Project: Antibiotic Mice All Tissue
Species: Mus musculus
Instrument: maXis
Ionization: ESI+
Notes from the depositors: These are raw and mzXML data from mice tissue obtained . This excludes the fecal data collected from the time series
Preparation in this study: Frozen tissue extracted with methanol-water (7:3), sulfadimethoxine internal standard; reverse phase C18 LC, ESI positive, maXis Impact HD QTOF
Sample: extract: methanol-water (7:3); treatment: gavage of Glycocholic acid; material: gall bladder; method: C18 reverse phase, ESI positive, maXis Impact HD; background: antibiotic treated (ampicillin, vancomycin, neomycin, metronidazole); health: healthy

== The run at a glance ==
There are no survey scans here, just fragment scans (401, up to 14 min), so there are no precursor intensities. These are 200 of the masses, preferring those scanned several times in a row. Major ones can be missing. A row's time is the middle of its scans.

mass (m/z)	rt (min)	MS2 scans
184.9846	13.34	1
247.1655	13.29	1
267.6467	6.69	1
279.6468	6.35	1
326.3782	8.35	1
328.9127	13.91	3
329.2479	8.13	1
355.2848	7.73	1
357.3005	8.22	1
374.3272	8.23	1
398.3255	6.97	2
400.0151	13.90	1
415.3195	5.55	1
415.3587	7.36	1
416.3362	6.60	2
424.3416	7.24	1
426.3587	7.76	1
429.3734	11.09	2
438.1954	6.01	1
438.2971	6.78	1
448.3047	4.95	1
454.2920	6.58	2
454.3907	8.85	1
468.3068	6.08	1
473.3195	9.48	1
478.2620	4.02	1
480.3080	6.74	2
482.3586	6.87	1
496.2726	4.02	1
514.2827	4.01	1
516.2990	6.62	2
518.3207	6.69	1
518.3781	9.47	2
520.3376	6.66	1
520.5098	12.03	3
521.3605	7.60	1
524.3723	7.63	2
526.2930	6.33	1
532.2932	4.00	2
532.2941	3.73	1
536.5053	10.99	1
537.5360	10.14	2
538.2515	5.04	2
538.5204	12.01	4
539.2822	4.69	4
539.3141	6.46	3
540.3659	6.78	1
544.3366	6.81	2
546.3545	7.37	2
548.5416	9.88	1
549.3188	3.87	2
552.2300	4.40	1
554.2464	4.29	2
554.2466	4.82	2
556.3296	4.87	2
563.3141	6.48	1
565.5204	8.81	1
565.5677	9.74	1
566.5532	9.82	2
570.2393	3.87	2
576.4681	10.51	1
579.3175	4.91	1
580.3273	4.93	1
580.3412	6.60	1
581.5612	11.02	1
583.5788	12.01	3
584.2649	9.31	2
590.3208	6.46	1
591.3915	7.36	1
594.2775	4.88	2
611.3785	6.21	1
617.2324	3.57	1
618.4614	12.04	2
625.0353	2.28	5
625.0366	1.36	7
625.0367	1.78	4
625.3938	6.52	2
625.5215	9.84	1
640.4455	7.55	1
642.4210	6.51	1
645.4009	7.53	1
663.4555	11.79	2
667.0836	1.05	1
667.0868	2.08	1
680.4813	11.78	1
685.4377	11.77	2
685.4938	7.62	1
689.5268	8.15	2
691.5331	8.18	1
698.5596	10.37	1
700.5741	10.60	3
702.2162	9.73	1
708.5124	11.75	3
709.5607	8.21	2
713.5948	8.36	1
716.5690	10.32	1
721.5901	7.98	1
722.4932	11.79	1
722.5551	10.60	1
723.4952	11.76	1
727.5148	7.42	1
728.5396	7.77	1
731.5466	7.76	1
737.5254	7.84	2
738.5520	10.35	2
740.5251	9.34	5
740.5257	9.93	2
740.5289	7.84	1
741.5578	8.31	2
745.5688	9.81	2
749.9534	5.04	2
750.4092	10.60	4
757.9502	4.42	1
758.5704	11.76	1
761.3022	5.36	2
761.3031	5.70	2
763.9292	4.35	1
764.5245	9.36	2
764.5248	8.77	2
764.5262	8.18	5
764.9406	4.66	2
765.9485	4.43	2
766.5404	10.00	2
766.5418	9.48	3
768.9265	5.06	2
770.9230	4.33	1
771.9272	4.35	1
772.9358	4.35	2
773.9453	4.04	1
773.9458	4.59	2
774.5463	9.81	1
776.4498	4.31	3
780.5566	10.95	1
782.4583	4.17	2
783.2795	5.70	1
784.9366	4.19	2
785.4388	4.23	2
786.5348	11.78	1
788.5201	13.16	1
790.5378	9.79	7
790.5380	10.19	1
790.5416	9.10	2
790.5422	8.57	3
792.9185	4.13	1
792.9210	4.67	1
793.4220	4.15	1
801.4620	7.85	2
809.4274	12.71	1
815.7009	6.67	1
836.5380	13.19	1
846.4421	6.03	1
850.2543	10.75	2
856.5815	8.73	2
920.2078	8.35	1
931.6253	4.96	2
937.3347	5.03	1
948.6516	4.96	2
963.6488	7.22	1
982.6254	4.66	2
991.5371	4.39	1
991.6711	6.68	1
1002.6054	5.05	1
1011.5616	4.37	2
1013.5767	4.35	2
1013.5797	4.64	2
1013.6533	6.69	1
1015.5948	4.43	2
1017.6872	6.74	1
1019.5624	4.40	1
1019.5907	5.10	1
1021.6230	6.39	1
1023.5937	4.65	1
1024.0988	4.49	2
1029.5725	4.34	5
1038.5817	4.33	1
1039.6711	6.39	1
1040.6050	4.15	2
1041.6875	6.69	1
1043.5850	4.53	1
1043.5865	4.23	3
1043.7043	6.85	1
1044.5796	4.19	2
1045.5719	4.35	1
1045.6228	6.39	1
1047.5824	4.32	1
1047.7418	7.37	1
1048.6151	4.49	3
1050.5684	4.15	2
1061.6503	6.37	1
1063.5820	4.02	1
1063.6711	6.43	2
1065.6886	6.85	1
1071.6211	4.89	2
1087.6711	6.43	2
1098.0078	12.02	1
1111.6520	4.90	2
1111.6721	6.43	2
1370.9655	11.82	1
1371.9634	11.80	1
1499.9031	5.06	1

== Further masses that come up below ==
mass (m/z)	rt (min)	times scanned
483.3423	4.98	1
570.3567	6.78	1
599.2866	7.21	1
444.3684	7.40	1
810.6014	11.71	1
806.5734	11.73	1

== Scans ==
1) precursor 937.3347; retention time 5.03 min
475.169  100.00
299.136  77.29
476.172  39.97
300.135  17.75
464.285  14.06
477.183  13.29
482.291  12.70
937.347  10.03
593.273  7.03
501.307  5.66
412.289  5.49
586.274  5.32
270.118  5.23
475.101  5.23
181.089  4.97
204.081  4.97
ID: Tentatively Bilirubin diglucuronide, C=CC1=C(C)C(=Cc2[nH]c(Cc3[nH]c(C=C4NC(=O)C(C)=C4C=C)c(C)c3CCC(=O)OC3OC(C(=O)O)C(O)C(O)C3O)c(CCC(=O)OC3OC(C(=O)O)C(O)C(O)C3O)c2C)NC1=O or a related isomer (C45H52N4O18, [M+H]+). Likely class: Tetrapyrroles and derivatives.
Ranked candidates for C45H52N4O18 [M+H]+:
  0.30 Bilirubin diglucuronide, C=CC1=C(C)C(=Cc2[nH]c(Cc3[nH]c(C=C4NC(=O)C(C)=C4C=C)c(C)c3CCC(=O)OC3OC(C(=O)O)C(O)C(O)C3O)c(CCC(=O)OC3OC(C(=O)O)C(O)C(O)C3O)c2C)NC1=O
  0.04 C=CC1=C(C)C(OC(=O)C2OC(O)C(O)C(O)C2O)=NC1=Cc1[nH]c(Cc2[nH]c(C=C3N=C(OC(=O)C4OC(O)C(O)C(O)C4O)C(C=C)=C3C)c(C)c2CCC(=O)O)c(CCC(=O)O)c1C
  0.66 none of these
Assigned peaks:
  270.118 C9H20NO8+
  204.081 C15H10N+

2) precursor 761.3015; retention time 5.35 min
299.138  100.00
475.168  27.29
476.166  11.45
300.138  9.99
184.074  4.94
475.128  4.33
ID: Tentatively Bilirubin glucuronide, C=CC1=C(C)C(=Cc2[nH]c(Cc3[nH]c(C=C4NC(=O)C(C)=C4C=C)c(C)c3CCC(=O)O)c(CCC(=O)OC3OC(C(=O)O)C(O)C(O)C3O)c2C)NC1=O or a related isomer (C39H44N4O12, [M+H]+). Likely class: Tetrapyrroles and derivatives.
Ranked candidates for C39H44N4O12 [M+H]+:
  0.23 Bilirubin glucuronide, C=CC1=C(C)C(=Cc2[nH]c(Cc3[nH]c(C=C4NC(=O)C(C)=C4C=C)c(C)c3CCC(=O)O)c(CCC(=O)OC3OC(C(=O)O)C(O)C(O)C3O)c2C)NC1=O
  0.21 mono(glucosyluronic acid)bilirubin, C=CC1=C(C)C(=Cc2[nH]c(Cc3[nH]c(C=C4NC(=O)C(C)=C4C=C)c(C)c3CCC(=O)OC3OC(C(=O)O)C(O)C(O)C3O)c(CCC(=O)O)c2C)NC1=O
  0.03 C=CC1=C(C)C(=Cc2[nH]c(Cc3[nH]c(C=C4NC(=O)C(C)=C4C=C)c(C)c3CCC(=O)O)c(CCC(=O)OC3C(O)C(O)OC(C(=O)O)C3O)c2C)NC1=O
  0.03 C=CC1=C(C)C(=Cc2[nH]c(Cc3[nH]c(C=C4NC(=O)C(C)=C4C=C)c(C)c3CCC(=O)O)c(CCC(=O)OC3C(O)OC(C(=O)O)C(O)C3O)c2C)NC1=O
  0.50 none of these
Assigned peaks:
  299.138 C17H19N2O3+

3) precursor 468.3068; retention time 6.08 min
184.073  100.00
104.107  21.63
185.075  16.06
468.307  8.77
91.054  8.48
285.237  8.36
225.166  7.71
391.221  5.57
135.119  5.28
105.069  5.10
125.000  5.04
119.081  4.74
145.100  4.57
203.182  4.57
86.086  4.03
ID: Lipid: LPC 14:0 (C22H46NO7P, [M+H]+). Branching and the place of the chain on the backbone are not determined.
Assigned peaks:
  468.307 precursor
  391.221 C19H36O6P+
  184.073 C5H15NO4P+
  145.100 C11H13+
  125.000 C2H6O4P+
  105.069 C8H9+
  104.107 C5H14NO+
  91.054 C7H7+

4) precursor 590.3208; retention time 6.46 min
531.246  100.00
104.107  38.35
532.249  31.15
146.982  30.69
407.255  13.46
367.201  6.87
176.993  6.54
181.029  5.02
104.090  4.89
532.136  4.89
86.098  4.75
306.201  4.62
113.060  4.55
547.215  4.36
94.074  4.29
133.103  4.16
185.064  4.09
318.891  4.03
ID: Tentatively the lipid LPC 22:6 (C30H50NO7P, [M+Na]+).
Assigned peaks:
  531.246 C27H41NaO7P+ loss of C3H9N
  306.201 C16H29NNaO3+
  146.982 C2H5NaO4P+
  113.060 C6H9O2+
  104.107 C5H14NO+

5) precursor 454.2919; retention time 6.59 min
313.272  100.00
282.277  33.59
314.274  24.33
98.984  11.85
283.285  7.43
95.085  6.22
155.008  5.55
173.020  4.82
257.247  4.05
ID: Level 3: LPE 16:0 | C21H44NO7P | [M+H]+. The spectrum gives chain length, not branching or attachment site.
Assigned peaks:
  313.272 C19H37O3+
  282.277 C18H36NO+
  257.247 C16H33O2+
  173.020 C3H10O6P+
  98.984 H4O4P+
  95.085 C7H11+

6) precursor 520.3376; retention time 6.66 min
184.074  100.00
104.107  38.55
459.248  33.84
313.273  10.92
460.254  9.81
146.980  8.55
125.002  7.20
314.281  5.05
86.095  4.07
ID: Tentatively the lipid LPC 18:2 (C26H50NO7P, [M+H]+).
Assigned peaks:
  313.273 C19H37O3+
  104.107 C5H14NO+
  86.095 C5H12N+

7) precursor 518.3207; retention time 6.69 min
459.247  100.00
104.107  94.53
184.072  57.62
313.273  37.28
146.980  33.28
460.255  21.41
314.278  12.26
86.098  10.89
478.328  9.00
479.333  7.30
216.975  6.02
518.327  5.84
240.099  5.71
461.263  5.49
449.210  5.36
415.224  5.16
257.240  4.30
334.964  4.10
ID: Level 3: C24H50NO7P | [M+Na]+ | LPC 16:0 or isomer. Branching and the place of the chain on the backbone are not determined. Belongs to lysophosphatidylcholine.
Assigned peaks:
  459.247 C21H41NaO7P+ loss of C3H9N
  313.273 C19H37O3+
  146.980 C2H5NaO4P+
  104.107 C5H14NO+
  86.098 C5H12N+

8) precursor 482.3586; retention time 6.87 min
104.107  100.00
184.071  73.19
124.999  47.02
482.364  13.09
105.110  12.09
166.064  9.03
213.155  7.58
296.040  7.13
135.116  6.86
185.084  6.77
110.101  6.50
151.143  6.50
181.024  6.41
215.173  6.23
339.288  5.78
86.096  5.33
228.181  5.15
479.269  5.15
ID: Tentative: LPC O-16:0 (C24H52NO6P, [M+H]+). Branching and the place of the chain on the backbone are not determined.
Assigned peaks:
  482.364 precursor
  184.071 C5H15NO4P+
  124.999 C2H6O4P+
  104.107 C5H14NO+
  86.096 C5H12N+

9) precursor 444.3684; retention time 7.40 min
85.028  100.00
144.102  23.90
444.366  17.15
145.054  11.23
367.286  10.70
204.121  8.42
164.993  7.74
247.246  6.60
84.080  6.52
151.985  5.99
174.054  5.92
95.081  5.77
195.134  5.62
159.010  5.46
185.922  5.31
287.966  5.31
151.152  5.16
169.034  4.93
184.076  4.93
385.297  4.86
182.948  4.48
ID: Fragments are those of a acylcarnitine. Mass fits CAR 18:0;O, C25H49NO5, as [M+H]+. The places of the oxygens and of any double bond are not determined.
Assigned peaks:
  444.366 precursor
  385.297 C22H41O5+ loss of C3H9N
  367.286 C22H39O4+
  204.121 C9H18NO4+
  144.102 C7H14NO2+
  85.028 C4H5O2+
  84.080 C5H10N+

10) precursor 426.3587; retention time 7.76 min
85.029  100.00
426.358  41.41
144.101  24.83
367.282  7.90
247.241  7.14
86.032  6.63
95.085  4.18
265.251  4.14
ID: Level 3: CAR 18:1 | C25H47NO4 | [M+H]+. The chain is known only by its carbons and double bonds.
Assigned peaks:
  426.358 precursor
  367.282 C22H39O4+ loss of C3H9N
  265.251 C18H33O+
  247.241 C18H31+
  144.101 C7H14NO2+
  95.085 C7H11+
  85.029 C4H5O2+

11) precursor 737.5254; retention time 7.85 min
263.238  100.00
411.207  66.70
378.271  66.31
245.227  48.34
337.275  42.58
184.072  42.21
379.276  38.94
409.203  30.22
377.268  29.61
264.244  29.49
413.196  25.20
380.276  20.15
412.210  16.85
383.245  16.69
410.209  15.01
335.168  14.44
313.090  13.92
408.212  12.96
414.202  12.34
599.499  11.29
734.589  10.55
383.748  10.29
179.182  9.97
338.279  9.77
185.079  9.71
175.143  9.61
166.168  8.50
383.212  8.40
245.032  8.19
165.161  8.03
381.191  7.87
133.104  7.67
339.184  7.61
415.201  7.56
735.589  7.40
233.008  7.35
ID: Tentatively the lipid SM 36:6;O3 (C41H73N2O7P, [M+H]+). A better scan would help confirm this.
Assigned peaks:
  408.212 C18H35NO7P+
  263.238 C18H31O+
  245.227 C18H29+
  185.079 C9H13O4+
  184.072 C5H15NO4P+
  175.143 C8H19N2O2+

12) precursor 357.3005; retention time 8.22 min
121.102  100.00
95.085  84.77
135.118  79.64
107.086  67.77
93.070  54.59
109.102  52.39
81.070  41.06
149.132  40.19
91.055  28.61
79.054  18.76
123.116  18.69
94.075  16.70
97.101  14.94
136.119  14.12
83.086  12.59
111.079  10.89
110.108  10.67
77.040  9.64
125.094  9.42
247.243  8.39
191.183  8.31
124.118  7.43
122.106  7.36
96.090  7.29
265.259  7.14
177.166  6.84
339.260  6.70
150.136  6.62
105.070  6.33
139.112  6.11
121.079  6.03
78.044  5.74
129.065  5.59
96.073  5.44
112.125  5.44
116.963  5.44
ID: Level 3: C21H40O4 | [M+H]+ | MG 18:1 or isomer. Double-bond position and branching are not determined. Belongs to monoacylglycerol.
Assigned peaks:
  247.243 C18H31+
  149.132 C11H17+
  139.112 C9H15O+
  135.118 C10H15+
  125.094 C8H13O+
  123.116 C9H15+
  121.102 C9H13+
  111.079 C7H11O+
  109.102 C8H13+
  107.086 C8H11+
  97.101 C7H13+
  95.085 C7H11+
  93.070 C7H9+
  83.086 C6H11+
  81.070 C6H9+
  79.054 C6H7+

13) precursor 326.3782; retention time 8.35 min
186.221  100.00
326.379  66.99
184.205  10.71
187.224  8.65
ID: [M]+ of C22H48N: Didecyl-dimethylammonium, CCCCCCCCCC[N+](C)(C)CCCCCCCCCC, or an isomer much like it. Likely class: Organonitrogen compounds.
Ranked candidates for C22H48N [M]+:
  0.48 Didecyl-dimethylammonium, CCCCCCCCCC[N+](C)(C)CCCCCCCCCC
  0.52 none of these
Assigned peaks:
  326.379 precursor
  186.221 C12H28N+
  184.205 C12H26N+

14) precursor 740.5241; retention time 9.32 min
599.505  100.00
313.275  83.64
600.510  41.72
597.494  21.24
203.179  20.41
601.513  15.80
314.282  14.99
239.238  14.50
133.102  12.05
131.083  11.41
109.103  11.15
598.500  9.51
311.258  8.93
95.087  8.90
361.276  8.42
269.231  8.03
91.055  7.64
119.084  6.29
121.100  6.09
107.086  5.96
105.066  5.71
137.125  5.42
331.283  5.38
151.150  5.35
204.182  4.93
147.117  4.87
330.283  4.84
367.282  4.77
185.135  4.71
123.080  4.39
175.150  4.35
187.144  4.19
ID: [M+H]+ of PE 36:4, C41H74NO8P (rule-based lipid annotation). Only the total of carbons and double bonds is known.
Assigned peaks:
  599.505 C39H67O4+
  367.282 C22H39O4+
  331.283 C19H39O4+
  314.282 C22H36N+
  311.258 C19H35O3+
  239.238 C16H31O+
  203.179 C15H23+
  147.117 C11H15+
  133.102 C10H13+
  123.080 C8H11O+
  121.100 C9H13+
  119.084 C9H11+
  107.086 C8H11+
  91.055 C7H7+

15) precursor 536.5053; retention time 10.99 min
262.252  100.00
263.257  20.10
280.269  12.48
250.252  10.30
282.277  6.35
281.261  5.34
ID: Tentatively the lipid Cer 34:2;O2 (C34H65NO3, [M+H]+).
Assigned peaks:
  282.277 C18H36NO+
  262.252 C18H32N+
  250.252 C17H32N+

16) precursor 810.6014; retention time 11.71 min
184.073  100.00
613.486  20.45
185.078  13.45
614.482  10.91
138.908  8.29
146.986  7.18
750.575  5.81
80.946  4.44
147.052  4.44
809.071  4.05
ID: Lipid PC 38:4 (C46H84NO8P, [M+H]+); chains and positions are not fixed.
Assigned peaks:
  750.575 C44H81NO6P+ loss of C2H4O2
  613.486 C39H65O5+
  184.073 C5H15NO4P+

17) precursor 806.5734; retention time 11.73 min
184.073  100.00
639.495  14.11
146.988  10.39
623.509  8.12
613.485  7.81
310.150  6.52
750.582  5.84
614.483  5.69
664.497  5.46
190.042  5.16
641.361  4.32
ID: [M+H]+ of PC 38:6, C46H80NO8P (rule-based lipid annotation).
Assigned peaks:
  614.483 C35H69NO5P+
  184.073 C5H15NO4P+

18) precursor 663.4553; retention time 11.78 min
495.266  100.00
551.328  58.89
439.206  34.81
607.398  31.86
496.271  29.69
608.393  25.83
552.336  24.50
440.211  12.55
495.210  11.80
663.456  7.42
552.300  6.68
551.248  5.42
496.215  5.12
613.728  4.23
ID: C42H63O4P, seen as [M+H]+. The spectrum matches Tris(2,4-di-tert-butylphenyl)phosphate, CC(C)(C)c1ccc(OP(=O)(Oc2ccc(C(C)(C)C)cc2C(C)(C)C)Oc2ccc(C(C)(C)C)cc2C(C)(C)C)c(C(C)(C)C)c1 (MSI level 2).
Assigned peaks:
  663.456 precursor
  551.328 C34H48O4P+
  495.266 C30H40O4P+
  439.206 C26H32O4P+

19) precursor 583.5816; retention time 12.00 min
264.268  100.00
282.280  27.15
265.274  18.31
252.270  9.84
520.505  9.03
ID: Tentatively the lipid Cer 36:1;O2 (C36H71NO3, [M+NH4]+).
Assigned peaks:
  520.505 C34H66NO2+
  282.280 C18H36NO+
  264.268 C18H34N+
  252.270 C17H34N+

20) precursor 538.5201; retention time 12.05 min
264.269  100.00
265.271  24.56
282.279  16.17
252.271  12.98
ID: The fragments point to ceramide: Cer 18:1;O2/16:0, C34H67NO3, [M+H]+. Double-bond positions are not determined.
Assigned peaks:
  282.279 C18H36NO+
  264.269 C18H34N+

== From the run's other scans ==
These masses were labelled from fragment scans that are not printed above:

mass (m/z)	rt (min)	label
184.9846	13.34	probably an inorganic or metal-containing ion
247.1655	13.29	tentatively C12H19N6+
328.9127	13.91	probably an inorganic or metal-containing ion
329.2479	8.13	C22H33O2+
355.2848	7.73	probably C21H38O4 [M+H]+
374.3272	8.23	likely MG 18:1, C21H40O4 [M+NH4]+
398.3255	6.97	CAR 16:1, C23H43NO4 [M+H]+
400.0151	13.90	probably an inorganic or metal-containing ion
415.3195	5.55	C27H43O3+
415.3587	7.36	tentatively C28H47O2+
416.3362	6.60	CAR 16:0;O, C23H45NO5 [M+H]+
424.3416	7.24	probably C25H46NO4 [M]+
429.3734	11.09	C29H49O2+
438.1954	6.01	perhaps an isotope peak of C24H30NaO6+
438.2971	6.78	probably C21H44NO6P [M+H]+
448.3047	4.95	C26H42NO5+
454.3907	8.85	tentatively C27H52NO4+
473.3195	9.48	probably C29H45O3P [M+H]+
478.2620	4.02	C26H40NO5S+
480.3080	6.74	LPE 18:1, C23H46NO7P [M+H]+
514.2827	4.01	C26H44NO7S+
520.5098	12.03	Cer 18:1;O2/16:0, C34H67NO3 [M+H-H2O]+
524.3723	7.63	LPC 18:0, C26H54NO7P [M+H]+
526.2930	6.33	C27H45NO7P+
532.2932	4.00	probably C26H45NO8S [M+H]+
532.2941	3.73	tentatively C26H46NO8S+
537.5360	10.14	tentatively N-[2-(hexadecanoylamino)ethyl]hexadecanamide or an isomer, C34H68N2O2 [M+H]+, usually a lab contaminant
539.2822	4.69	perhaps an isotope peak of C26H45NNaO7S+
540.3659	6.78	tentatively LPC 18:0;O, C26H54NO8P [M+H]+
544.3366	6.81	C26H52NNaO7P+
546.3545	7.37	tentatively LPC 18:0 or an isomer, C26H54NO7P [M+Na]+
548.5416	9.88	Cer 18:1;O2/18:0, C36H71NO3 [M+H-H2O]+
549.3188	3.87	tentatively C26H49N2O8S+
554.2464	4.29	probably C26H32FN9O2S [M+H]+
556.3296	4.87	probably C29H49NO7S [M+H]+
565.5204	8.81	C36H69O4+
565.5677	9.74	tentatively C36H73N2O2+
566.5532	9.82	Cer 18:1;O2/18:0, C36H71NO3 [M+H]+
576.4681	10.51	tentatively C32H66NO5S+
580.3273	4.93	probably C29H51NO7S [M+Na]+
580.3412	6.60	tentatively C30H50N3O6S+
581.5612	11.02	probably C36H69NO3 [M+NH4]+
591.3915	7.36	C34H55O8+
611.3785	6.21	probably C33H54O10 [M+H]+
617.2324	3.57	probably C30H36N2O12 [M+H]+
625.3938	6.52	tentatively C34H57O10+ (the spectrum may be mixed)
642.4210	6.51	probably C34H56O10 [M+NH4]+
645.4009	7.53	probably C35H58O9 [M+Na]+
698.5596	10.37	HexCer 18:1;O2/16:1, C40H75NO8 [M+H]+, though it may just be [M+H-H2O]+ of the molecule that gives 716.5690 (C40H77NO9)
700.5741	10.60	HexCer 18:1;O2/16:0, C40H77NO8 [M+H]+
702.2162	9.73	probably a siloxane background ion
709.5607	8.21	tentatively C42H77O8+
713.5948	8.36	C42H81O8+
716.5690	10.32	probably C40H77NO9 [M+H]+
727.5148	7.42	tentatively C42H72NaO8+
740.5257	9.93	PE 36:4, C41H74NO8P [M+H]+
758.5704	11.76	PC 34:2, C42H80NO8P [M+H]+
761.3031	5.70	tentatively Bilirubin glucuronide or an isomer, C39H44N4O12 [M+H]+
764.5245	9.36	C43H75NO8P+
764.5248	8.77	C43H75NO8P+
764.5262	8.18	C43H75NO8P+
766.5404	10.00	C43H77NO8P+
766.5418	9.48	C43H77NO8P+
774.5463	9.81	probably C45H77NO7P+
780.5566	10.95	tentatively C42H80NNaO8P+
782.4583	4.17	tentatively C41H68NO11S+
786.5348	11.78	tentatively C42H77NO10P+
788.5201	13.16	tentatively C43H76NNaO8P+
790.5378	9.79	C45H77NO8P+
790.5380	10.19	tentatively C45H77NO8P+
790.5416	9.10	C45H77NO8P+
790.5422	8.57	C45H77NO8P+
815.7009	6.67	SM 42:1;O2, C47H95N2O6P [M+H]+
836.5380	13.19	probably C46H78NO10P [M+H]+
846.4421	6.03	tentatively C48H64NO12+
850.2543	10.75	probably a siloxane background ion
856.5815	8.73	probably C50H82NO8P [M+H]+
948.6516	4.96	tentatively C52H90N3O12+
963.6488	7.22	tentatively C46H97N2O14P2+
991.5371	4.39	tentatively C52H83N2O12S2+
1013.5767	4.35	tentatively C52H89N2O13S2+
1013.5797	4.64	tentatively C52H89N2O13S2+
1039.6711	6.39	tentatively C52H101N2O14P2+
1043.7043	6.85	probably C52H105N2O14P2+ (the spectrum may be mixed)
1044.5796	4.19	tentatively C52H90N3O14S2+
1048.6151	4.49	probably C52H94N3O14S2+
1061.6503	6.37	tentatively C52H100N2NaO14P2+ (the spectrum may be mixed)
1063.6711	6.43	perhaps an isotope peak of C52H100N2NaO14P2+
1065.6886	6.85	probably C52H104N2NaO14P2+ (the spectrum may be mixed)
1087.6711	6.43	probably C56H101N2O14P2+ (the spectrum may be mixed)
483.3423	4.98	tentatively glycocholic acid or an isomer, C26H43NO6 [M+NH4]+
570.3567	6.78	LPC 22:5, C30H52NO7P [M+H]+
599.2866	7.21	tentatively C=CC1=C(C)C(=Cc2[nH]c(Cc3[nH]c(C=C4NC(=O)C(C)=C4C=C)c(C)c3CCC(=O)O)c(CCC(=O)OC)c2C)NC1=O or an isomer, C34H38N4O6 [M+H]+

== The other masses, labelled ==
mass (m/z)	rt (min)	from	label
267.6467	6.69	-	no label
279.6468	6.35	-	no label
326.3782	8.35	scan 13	Didecyl-dimethylammonium or an isomer, C22H48N [M]+, usually a lab contaminant
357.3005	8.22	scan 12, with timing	probably [M+H]+ of the molecule that gives 374.3272 (likely MG 18:1)
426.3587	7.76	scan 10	CAR 18:1, C25H47NO4 [M+H]+
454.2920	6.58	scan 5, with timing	LPE 16:0, C21H44NO7P [M+H]+, though it may just be [M+K]+ of the molecule that gives 416.3362 (CAR 16:0;O)
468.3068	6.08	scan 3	LPC 14:0, C22H46NO7P [M+H]+
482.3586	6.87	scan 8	tentatively LPC O-16:0 or an isomer, C24H52NO6P [M+H]+
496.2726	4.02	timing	probably [M+H-2H2O]+ of the molecule that gives 532.2932 (C26H45NO8S)
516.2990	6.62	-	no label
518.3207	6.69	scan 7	tentatively LPC 16:0 or an isomer, C24H50NO7P [M+Na]+
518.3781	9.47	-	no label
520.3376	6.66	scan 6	tentatively LPC 18:2, C26H50NO7P [M+H]+
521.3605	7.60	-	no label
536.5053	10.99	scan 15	tentatively Cer 34:2;O2, C34H65NO3 [M+H]+
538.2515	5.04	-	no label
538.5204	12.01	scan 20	Cer 18:1;O2/16:0, C34H67NO3 [M+H]+
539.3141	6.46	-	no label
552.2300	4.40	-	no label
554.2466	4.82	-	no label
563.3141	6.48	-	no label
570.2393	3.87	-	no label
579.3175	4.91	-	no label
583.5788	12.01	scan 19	tentatively Cer 36:1;O2, C36H71NO3 [M+NH4]+
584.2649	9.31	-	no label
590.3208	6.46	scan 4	tentatively LPC 22:6, C30H50NO7P [M+Na]+
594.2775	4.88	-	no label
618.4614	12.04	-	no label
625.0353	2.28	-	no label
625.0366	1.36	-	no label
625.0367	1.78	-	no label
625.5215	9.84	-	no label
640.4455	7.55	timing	probably [M+NH4]+ of the molecule that gives 645.4009 (C35H58O9)
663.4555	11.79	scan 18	putatively Tris(2,4-di-tert-butylphenyl)phosphate, C42H63O4P [M+H]+, usually a lab contaminant
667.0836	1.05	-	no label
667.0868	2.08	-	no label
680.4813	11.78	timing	probably [M+NH4]+ of the molecule that gives 663.4555 (putatively Tris(2,4-di-tert-butylphenyl)phosphate), usually a lab contaminant
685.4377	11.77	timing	probably [M+Na]+ of the molecule that gives 663.4555 (putatively Tris(2,4-di-tert-butylphenyl)phosphate), usually a lab contaminant
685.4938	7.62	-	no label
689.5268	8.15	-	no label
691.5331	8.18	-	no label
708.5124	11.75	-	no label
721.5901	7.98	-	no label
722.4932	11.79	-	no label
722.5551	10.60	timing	probably [M+Na]+ of the molecule that gives 700.5741 (HexCer 18:1;O2/16:0)
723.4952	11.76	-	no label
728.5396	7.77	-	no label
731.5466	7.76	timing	probably [2M+Na]+ of the molecule that gives 355.2848 (C21H38O4)
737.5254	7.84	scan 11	tentatively SM 36:6;O3, C41H73N2O7P [M+H]+
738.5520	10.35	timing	probably [M+Na]+ of the molecule that gives 716.5690 (C40H77NO9)
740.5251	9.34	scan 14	PE 36:4, C41H74NO8P [M+H]+
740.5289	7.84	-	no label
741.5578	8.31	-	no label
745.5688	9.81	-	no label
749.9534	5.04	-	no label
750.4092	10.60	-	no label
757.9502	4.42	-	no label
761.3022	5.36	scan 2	tentatively Bilirubin glucuronide or an isomer, C39H44N4O12 [M+H]+
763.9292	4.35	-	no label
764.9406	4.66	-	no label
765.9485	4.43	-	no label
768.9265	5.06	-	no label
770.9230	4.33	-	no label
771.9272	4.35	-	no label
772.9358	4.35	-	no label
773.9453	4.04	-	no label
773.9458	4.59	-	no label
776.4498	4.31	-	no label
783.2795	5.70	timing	probably [M+Na]+ of the molecule that gives 761.3031 (tentatively Bilirubin glucuronide or an isomer)
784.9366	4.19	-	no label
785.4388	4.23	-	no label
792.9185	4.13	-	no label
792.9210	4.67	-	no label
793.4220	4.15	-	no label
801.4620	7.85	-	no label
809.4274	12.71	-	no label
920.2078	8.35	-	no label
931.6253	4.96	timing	probably [2M+H]+ of the molecule that gives 483.3423 (tentatively glycocholic acid or an isomer)
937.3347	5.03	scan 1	tentatively Bilirubin diglucuronide or an isomer, C45H52N4O18 [M+H]+
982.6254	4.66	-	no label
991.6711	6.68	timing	probably [2M+H]+ of the molecule that gives 518.3207 (tentatively LPC 16:0 or an isomer)
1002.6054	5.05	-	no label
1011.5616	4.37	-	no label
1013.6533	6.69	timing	probably [2M+Na]+ of the molecule that gives 518.3207 (tentatively LPC 16:0 or an isomer)
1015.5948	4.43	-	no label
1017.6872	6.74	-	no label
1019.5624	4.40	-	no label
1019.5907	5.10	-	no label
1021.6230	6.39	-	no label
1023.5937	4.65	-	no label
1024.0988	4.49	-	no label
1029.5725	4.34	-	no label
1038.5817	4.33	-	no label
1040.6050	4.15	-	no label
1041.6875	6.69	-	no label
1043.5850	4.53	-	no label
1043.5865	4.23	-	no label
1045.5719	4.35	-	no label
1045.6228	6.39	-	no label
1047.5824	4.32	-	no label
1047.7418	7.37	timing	probably [2M+H]+ of the molecule that gives 546.3545 (tentatively LPC 18:0 or an isomer)
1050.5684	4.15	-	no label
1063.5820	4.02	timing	probably [2M+H]+ of the molecule that gives 532.2932 (C26H45NO8S)
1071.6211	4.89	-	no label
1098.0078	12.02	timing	probably [2M+Na]+ of the molecule that gives 538.5204 (Cer 18:1;O2/16:0)
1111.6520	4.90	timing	probably [2M+H]+ of the molecule that gives 556.3296 (C29H49NO7S)
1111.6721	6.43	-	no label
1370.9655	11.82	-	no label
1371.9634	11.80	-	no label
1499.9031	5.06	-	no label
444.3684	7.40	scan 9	CAR 18:0;O, C25H49NO5 [M+H]+
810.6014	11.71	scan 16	PC 38:4, C46H84NO8P [M+H]+
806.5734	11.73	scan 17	PC 38:6, C46H80NO8P [M+H]+

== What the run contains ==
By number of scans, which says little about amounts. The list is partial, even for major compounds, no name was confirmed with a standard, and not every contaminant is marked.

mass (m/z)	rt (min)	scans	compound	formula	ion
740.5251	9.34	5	PE 36:4	C41H74NO8P	[M+H]+
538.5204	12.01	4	Cer 18:1;O2/16:0	C34H67NO3	[M+H]+
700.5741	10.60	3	HexCer 18:1;O2/16:0	C40H77NO8	[M+H]+
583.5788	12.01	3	tentatively Cer 36:1;O2	C36H71NO3	[M+NH4]+
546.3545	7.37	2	tentatively LPC 18:0 or an isomer	C26H54NO7P	[M+Na]+
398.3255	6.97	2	CAR 16:1	C23H43NO4	[M+H]+
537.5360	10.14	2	tentatively N-[2-(hexadecanoylamino)ethyl]hexadecanamide or an isomer, usually a lab contaminant	C34H68N2O2	[M+H]+
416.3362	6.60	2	CAR 16:0;O	C23H45NO5	[M+H]+
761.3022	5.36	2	tentatively Bilirubin glucuronide or an isomer	C39H44N4O12	[M+H]+
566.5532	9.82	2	Cer 18:1;O2/18:0	C36H71NO3	[M+H]+
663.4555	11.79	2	putatively Tris(2,4-di-tert-butylphenyl)phosphate, usually a lab contaminant	C42H63O4P	[M+H]+
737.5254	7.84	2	tentatively SM 36:6;O3	C41H73N2O7P	[M+H]+
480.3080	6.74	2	LPE 18:1	C23H46NO7P	[M+H]+
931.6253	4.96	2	tentatively glycocholic acid or an isomer	C26H43NO6	probably [2M+H]+
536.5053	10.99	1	tentatively Cer 34:2;O2	C34H65NO3	[M+H]+
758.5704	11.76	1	PC 34:2	C42H80NO8P	[M+H]+
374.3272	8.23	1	likely MG 18:1	C21H40O4	[M+NH4]+
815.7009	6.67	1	SM 42:1;O2	C47H95N2O6P	[M+H]+
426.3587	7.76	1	CAR 18:1	C25H47NO4	[M+H]+
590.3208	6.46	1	tentatively LPC 22:6	C30H50NO7P	[M+Na]+
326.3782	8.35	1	Didecyl-dimethylammonium or an isomer, usually a lab contaminant	C22H48N	[M]+
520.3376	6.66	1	tentatively LPC 18:2	C26H50NO7P	[M+H]+
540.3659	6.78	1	tentatively LPC 18:0;O	C26H54NO8P	[M+H]+
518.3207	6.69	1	tentatively LPC 16:0 or an isomer	C24H50NO7P	[M+Na]+
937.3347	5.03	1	tentatively Bilirubin diglucuronide or an isomer	C45H52N4O18	[M+H]+
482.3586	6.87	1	tentatively LPC O-16:0 or an isomer	C24H52NO6P	[M+H]+
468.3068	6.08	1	LPC 14:0	C22H46NO7P	[M+H]+
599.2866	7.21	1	tentatively C=CC1=C(C)C(=Cc2[nH]c(Cc3[nH]c(C=C4NC(=O)C(C)=C4C=C)c(C)c3CCC(=O)O)c(CCC(=O)OC)c2C)NC1=O or an isomer	C34H38N4O6	[M+H]+
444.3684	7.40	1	CAR 18:0;O	C25H49NO5	[M+H]+
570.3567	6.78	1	LPC 22:5	C30H52NO7P	[M+H]+
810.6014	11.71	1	PC 38:4	C46H84NO8P	[M+H]+
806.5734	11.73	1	PC 38:6	C46H80NO8P	[M+H]+